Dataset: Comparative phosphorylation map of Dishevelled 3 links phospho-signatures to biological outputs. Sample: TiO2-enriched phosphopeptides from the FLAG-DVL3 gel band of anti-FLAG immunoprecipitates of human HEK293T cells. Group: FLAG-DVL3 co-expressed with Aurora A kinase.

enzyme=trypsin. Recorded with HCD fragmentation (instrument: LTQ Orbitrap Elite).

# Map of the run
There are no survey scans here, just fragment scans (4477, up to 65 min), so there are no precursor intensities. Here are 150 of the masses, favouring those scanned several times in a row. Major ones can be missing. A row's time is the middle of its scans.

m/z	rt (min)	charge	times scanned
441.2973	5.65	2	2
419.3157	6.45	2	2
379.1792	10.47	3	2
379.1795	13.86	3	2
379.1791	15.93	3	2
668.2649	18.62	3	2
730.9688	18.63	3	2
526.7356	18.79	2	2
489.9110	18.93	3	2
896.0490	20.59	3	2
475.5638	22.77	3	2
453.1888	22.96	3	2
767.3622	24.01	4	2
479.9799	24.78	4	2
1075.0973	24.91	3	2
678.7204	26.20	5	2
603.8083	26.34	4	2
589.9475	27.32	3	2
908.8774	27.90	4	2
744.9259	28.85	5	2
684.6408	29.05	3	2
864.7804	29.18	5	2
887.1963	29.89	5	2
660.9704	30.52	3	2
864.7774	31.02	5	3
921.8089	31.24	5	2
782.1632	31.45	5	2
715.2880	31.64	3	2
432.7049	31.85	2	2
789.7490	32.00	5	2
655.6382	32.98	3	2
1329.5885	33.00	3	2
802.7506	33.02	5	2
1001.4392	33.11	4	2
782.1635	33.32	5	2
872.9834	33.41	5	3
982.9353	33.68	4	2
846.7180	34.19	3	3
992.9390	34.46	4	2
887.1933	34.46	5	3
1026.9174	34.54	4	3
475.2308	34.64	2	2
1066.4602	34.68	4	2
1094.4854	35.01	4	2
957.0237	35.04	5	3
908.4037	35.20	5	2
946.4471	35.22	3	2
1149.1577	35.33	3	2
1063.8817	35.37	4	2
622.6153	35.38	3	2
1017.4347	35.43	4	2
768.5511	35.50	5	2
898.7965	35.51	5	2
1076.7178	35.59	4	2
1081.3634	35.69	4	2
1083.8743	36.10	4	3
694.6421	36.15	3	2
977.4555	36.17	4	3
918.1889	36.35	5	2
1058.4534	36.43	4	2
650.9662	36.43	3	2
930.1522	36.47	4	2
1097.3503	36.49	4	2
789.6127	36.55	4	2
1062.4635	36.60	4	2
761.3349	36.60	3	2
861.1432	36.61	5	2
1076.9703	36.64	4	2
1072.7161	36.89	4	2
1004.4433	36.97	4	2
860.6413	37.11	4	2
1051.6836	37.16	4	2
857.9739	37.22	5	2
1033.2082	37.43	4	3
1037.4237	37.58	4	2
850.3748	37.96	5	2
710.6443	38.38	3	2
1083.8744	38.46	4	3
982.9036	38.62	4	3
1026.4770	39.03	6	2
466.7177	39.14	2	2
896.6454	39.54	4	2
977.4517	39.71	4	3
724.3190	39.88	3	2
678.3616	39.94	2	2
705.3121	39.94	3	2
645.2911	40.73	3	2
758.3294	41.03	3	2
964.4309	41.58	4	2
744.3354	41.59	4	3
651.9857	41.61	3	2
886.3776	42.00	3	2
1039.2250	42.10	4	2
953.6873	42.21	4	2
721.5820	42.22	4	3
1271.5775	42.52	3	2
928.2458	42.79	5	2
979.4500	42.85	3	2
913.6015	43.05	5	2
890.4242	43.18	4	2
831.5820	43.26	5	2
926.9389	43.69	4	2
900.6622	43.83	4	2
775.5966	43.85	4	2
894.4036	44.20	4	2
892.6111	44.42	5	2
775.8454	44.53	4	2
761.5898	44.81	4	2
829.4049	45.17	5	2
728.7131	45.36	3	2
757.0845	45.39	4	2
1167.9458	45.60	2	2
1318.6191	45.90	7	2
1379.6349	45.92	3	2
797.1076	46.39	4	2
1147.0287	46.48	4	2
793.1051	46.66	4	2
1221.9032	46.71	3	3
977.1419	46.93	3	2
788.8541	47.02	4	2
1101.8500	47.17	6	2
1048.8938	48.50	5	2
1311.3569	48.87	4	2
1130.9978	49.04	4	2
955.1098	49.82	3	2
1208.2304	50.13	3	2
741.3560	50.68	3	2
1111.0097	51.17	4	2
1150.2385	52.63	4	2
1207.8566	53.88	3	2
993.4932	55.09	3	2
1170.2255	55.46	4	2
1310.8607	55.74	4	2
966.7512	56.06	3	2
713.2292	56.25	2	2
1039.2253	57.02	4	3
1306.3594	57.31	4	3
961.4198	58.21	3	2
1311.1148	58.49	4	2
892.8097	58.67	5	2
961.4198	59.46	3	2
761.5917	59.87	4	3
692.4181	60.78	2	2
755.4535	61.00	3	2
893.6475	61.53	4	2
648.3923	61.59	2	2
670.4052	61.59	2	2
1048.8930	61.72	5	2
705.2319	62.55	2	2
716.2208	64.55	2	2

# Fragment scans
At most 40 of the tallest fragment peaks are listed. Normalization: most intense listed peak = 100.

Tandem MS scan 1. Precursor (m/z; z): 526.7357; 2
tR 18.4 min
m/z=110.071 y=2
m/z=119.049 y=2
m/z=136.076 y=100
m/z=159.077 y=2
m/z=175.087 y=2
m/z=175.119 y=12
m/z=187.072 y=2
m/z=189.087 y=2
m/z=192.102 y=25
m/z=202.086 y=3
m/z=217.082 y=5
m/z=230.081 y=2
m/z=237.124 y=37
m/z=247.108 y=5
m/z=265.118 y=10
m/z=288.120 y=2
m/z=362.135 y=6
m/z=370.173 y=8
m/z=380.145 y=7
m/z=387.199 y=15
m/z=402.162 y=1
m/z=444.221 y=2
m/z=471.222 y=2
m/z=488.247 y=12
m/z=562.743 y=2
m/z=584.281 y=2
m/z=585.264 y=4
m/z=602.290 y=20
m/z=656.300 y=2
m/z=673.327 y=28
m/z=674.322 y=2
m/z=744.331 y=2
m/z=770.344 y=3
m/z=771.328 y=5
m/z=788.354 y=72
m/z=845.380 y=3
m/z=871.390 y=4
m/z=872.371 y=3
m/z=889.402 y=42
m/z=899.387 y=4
Likeliest peptide: YTN[Deamidated]ANTPDR
Estimated confidence: 0.99
Source protein: Chymotrypsinogen A (P00766, Bos taurus), a common contaminant
Peak annotations:
imm Y: 136.076
int. N[Deamidated]A-CO: 159.077
y1: 175.119
int. N[Deamidated]A: 187.072
int. TN[Deamidated]-CO: 189.087
int. TN[Deamidated]: 217.082
a2: 237.124
b2-H2O: 247.108
b2: 265.118
int. TN[Deamidated]A: 288.120
b3-H2O: 362.135
y3-NH3: 370.173
b3: 380.145
y3: 387.199
int. TN[Deamidated]AN: 402.162
y4-NH3: 471.222
y4: 488.247
y5-H2O: 584.281
y5-NH3: 585.264
y5: 602.290
y6-NH3: 656.300
y6: 673.327
y7-H2O: 770.344
y7-NH3: 771.328
y7: 788.354
y8-H2O: 871.390
y8-NH3: 872.371
y8: 889.402

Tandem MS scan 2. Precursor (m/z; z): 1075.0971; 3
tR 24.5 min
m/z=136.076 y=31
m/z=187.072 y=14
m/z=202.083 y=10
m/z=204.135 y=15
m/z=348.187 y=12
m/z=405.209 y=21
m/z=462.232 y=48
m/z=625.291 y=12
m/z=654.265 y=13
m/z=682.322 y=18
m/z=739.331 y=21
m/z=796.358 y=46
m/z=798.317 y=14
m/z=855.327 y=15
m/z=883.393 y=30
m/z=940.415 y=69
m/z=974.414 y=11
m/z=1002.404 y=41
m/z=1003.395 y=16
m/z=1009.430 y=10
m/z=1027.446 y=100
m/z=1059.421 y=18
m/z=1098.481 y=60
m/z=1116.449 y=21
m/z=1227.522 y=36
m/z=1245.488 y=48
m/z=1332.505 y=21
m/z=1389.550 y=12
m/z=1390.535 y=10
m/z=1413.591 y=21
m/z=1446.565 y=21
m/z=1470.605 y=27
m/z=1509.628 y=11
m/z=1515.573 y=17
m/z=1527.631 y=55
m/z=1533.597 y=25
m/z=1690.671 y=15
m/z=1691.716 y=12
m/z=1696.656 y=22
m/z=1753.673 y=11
Likeliest peptide: GGSGGSHGGGSGFGGESGGSYGGGEEASGSGGGYGGGSGK
Estimated confidence: 0.99
Source protein: Keratin, type I cytoskeletal 9 (KRT9, P35527) (or a close relative), a common contaminant
Peak annotations:
imm Y: 136.076
int. GE: 187.072
b3: 202.083
y2: 204.135
y4: 348.187
y5: 405.209
y6: 462.232
y7: 625.291
b9: 654.265
y8: 682.322
y9: 739.331
y10: 796.358
b11: 798.317
b12: 855.327
y11: 883.393
y12: 940.415
a13: 974.414
b13: 1002.404
y13-H2O: 1009.430
y13: 1027.446
b14: 1059.421
y14: 1098.481
b15: 1116.449
y15: 1227.522
b16: 1245.488
b17: 1332.505
b18: 1389.550
y17: 1413.591
b19: 1446.565
y18: 1470.605
y19-H2O: 1509.628
b20-H2O: 1515.573
y19: 1527.631
b20: 1533.597
y20: 1690.671
b21: 1696.656
b22: 1753.673

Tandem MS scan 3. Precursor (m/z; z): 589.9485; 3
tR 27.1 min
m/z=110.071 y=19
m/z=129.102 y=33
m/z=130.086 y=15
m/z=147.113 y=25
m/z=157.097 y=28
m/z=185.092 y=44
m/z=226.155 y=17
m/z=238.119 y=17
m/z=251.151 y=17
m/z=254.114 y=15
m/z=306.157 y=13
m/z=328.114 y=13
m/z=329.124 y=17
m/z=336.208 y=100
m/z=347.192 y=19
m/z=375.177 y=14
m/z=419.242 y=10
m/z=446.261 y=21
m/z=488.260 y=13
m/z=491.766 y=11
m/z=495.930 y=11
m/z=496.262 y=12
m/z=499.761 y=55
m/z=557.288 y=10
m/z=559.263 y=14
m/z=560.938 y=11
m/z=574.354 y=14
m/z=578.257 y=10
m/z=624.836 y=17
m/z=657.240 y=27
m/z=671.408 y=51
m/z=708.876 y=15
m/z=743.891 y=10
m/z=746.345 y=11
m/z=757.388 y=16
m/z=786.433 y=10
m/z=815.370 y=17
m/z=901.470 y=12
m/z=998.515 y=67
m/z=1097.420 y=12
Likeliest peptide: SPS[Phospho]PAHLPDDPKVAEK
Estimated confidence: 0.90
Runners-up: S[Phospho]PSPAHLPDDPKVAEK 0.05
Source protein: La-related protein 4B (LARP4B, Q92615)
Peak annotations under the best match:
imm H: 110.071
y1-H2O: 129.102
y1-NH3: 130.086
y1: 147.113
a2: 157.097
b2: 185.092
int. PK: 226.155
int. HL: 251.151
b3-H3PO4: 254.114
int. PAH: 306.157
int. PDD: 328.114
b6^2+: 329.124
y6^2+: 336.208
y3: 347.192
int. PAHL: 419.242
y4: 446.261
y9^2+: 499.761
precursor-H3PO4^3+: 557.288
b6-H3PO4: 559.263
y15^3+: 560.938
y5: 574.354
y11^2+: 624.836
b6: 657.240
y6: 671.408
y13^2+: 708.876
y7: 786.433
y8: 901.470
y9: 998.515
b10: 1097.420

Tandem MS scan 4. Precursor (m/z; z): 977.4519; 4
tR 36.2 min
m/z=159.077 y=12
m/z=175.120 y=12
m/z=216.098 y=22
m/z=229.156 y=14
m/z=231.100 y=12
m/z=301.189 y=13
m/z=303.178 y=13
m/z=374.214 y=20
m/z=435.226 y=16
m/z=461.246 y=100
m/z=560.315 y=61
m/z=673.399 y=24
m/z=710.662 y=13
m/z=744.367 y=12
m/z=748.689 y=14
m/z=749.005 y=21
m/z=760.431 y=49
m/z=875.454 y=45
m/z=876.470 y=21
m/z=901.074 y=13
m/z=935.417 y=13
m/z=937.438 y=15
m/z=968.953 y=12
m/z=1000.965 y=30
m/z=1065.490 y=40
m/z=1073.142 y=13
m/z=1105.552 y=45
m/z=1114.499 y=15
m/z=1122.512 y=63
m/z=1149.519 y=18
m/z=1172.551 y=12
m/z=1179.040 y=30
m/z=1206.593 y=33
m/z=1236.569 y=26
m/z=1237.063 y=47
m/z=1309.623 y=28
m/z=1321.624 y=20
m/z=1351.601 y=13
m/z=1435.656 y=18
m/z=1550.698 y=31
Likeliest peptide: TGGIGDSRPPSFHPHAGGGSQENLDNDTETDSLVSAQR
Estimated confidence: 0.99
Source protein: Segment polarity protein dishevelled homolog DVL-3 (DVL3, Q92997)
Peak annotations:
b2: 159.077
y1: 175.120
b3: 216.098
y2: 303.178
y3: 374.214
y4: 461.246
y5: 560.315
y6: 673.399
b22^3+: 710.662
b8: 744.367
b23^3+: 748.689
y7: 760.431
y8: 875.454
b27^3+: 901.074
b21^2+: 1000.965
b22^2+: 1065.490
y10: 1105.552
b23^2+: 1122.512
b34^3+: 1149.519
b12: 1172.551
b24^2+: 1179.040
y11: 1206.593
b25^2+: 1236.569
b25^2+ isotope: 1237.063
b13: 1309.623
y12: 1321.624
y13: 1435.656
y14: 1550.698

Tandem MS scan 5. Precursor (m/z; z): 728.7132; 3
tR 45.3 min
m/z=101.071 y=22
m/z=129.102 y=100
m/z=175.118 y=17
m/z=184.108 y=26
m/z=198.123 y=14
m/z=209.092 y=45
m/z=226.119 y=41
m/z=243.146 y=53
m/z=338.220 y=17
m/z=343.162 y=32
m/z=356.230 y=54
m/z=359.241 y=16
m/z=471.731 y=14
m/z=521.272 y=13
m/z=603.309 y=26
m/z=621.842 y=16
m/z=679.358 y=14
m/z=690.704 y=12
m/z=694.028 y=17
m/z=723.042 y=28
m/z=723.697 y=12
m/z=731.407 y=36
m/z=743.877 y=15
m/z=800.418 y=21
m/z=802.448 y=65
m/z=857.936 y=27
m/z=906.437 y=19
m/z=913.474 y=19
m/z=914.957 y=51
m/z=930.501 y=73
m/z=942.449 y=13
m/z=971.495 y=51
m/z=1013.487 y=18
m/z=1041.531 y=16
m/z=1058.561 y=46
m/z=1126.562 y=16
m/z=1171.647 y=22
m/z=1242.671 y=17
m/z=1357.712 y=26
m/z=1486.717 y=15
Likeliest peptide: NKLNDLEDALQQAKEDLAR
Estimated confidence: 0.99
Source protein: Keratin, type II cytoskeletal 1 (KRT1, P04264) (or a close relative), a common contaminant
Peak annotations:
imm Q: 101.071
y1: 175.118
b2-NH3: 226.119
b2: 243.146
b3-H2O: 338.220
int. LND: 343.162
b3: 356.230
y3: 359.241
b8^2+: 471.731
y9-NH3^2+: 521.272
y5: 603.309
y11^2+: 621.842
y12^2+: 679.358
y18^3+: 690.704
precursor-NH3^3+: 723.042
y6: 731.407
y13^2+: 743.877
y14^2+: 800.418
y7: 802.448
y15^2+: 857.936
y16-NH3^2+: 906.437
y8-NH3: 913.474
y16^2+: 914.957
y8: 930.501
b8: 942.449
y17^2+: 971.495
b9: 1013.487
y9-NH3: 1041.531
y9: 1058.561
b10: 1126.562
y10: 1171.647
y11: 1242.671
y12: 1357.712

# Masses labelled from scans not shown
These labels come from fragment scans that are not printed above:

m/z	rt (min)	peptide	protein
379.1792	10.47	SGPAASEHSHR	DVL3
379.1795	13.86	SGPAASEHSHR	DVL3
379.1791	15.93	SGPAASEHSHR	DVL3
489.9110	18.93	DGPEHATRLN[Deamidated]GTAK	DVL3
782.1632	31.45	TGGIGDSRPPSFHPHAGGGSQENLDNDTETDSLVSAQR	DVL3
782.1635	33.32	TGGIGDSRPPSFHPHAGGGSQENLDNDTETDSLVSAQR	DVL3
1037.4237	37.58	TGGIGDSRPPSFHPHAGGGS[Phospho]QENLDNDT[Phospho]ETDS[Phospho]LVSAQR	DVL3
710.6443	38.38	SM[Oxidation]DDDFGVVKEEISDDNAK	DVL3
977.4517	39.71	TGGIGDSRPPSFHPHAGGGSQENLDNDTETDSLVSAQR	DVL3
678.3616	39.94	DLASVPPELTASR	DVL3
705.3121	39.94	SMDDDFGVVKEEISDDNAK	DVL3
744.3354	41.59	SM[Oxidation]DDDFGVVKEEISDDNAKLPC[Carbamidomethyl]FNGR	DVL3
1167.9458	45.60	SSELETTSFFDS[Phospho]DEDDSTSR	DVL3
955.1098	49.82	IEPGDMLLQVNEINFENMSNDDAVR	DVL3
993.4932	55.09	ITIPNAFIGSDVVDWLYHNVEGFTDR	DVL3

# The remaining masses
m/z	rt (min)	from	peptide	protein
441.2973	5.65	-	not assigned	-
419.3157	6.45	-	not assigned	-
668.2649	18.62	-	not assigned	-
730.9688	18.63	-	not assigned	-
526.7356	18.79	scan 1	YTN[Deamidated]ANTPDR	Chymotrypsinogen A (P00766) of Bos taurus, a contaminant
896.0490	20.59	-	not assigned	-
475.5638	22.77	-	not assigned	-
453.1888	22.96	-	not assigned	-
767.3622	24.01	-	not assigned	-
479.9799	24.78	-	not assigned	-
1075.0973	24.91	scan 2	GGSGGSHGGGSGFGGESGGSYGGGEEASGSGGGYGGGSGK	KRT9 (or a close relative), a contaminant
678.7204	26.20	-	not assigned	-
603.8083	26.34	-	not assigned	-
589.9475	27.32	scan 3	SPS[Phospho]PAHLPDDPKVAEK (site uncertain)	LARP4B
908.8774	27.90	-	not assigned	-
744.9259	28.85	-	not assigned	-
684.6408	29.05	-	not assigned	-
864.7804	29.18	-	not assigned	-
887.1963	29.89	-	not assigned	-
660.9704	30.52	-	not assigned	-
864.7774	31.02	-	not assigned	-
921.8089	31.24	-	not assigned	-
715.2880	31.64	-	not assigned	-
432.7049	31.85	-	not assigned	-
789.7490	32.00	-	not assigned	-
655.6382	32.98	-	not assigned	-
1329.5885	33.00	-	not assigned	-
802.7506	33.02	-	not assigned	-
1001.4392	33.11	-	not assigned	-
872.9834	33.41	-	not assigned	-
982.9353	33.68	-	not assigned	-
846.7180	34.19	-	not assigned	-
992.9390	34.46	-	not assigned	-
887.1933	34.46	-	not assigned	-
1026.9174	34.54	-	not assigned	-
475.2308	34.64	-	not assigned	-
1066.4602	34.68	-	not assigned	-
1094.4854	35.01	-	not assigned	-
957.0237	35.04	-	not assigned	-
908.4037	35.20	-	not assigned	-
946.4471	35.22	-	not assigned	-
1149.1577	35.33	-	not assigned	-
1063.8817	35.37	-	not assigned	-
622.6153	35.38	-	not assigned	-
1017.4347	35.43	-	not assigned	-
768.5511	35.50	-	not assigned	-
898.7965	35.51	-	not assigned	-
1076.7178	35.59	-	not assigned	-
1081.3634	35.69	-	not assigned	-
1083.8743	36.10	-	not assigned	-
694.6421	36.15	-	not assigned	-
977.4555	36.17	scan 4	TGGIGDSRPPSFHPHAGGGSQENLDNDTETDSLVSAQR	DVL3
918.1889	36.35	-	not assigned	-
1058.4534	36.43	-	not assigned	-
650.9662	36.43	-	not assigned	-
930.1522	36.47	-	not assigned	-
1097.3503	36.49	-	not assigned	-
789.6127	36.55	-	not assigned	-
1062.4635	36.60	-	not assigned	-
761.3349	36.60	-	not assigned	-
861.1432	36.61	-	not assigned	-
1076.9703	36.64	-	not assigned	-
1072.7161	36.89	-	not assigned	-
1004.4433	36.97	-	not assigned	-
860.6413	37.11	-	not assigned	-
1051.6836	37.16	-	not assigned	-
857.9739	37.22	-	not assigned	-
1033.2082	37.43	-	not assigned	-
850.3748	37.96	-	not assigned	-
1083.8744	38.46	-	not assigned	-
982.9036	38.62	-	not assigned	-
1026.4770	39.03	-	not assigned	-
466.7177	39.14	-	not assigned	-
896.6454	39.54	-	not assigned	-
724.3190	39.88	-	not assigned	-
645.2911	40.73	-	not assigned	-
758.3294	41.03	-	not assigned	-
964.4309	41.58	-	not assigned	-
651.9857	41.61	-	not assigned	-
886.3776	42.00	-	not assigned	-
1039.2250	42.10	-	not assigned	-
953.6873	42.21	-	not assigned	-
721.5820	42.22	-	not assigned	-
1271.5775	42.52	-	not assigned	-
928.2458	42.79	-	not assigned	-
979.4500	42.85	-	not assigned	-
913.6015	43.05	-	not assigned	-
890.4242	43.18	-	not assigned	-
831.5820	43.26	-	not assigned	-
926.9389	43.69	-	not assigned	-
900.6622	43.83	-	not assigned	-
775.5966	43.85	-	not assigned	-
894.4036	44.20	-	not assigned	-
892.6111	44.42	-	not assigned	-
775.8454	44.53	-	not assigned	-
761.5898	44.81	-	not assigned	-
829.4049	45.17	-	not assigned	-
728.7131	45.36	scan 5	NKLNDLEDALQQAKEDLAR	KRT1 (or a close relative), a contaminant
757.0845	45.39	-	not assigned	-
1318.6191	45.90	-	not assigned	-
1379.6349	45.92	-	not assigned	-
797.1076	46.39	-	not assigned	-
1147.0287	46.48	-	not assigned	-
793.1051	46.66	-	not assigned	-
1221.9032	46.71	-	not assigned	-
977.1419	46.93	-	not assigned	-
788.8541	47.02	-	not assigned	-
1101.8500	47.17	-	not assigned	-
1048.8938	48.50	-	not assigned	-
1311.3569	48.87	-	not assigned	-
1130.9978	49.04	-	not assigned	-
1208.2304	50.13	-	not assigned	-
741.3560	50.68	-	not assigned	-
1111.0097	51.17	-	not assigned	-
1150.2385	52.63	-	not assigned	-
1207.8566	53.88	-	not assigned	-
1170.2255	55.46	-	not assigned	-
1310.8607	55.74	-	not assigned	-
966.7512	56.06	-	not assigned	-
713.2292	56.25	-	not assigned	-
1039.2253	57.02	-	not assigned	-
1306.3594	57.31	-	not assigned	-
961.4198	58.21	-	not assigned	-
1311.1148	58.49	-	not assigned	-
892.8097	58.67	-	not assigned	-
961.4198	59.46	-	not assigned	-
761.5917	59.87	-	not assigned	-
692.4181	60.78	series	probably an ethoxylated polymer, one of a series 44.026 Da apart in neutral mass	-
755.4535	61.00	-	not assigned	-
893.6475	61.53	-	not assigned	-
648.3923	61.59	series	probably an ethoxylated polymer, one of a series 44.026 Da apart in neutral mass	-
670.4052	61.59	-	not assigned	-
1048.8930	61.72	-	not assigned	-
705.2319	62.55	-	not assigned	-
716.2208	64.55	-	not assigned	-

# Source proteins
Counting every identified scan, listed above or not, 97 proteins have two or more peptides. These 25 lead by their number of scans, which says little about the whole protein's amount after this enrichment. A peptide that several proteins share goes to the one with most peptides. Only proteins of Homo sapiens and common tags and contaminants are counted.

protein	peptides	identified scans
Segment polarity protein dishevelled homolog DVL-3 (DVL3, Q92997)	67	183
Keratin, type II cytoskeletal 1 (KRT1, P04264), a common contaminant	38	47
Heat shock protein HSP 90-beta (HSP90AB1, P08238)	36	41
Keratin, type I cytoskeletal 10 (KRT10, P13645), a common contaminant	31	36
Keratin, type I cytoskeletal 9 (KRT9, P35527), a common contaminant	19	25
Chymotrypsinogen A (P00766, Bos taurus), a common contaminant	14	24
Heterogeneous nuclear ribonucleoprotein U-like protein 1 (HNRNPUL1, Q9BUJ2)	14	18
Keratin, type II cytoskeletal 2 epidermal (KRT2, P35908), a common contaminant	17	17
Calmodulin-like protein 5 (CALML5, Q9NZT1), a common contaminant	13	13
Protein S100-A9 (S100A9, P06702)	11	13
Calnexin (CANX, P27824)	8	13
Nucleolar RNA helicase 2 (DDX21, Q9NR30)	9	12
Heat shock protein HSP 90-alpha (HSP90AA1, P07900)	11	11
Dermcidin (DCD, P81605), a common contaminant	11	11
Pre-mRNA-processing factor 6 (PRPF6, O94906)	10	10
Filaggrin (FLG, P20930), a common contaminant	10	10
Cell division cycle 5-like protein (CDC5L, Q99459)	9	9
Endoplasmin (HSP90B1, P14625)	6	9
Neutral alpha-glucosidase AB (GANAB, Q14697)	7	8
Segment polarity protein dishevelled homolog DVL-2 (DVL2, O14641)	7	8
RNA cytosine C(5)-methyltransferase NSUN2 (NSUN2, Q08J23)	7	8
X-ray repair cross-complementing protein 5 (XRCC5, P13010)	7	8
C-1-tetrahydrofolate synthase, cytoplasmic (MTHFD1, P11586)	7	8
N-alpha-acetyltransferase 15, NatA auxiliary subunit (NAA15, Q9BXJ9)	6	8
RNA-binding protein EWS (EWSR1, Q01844)	6	8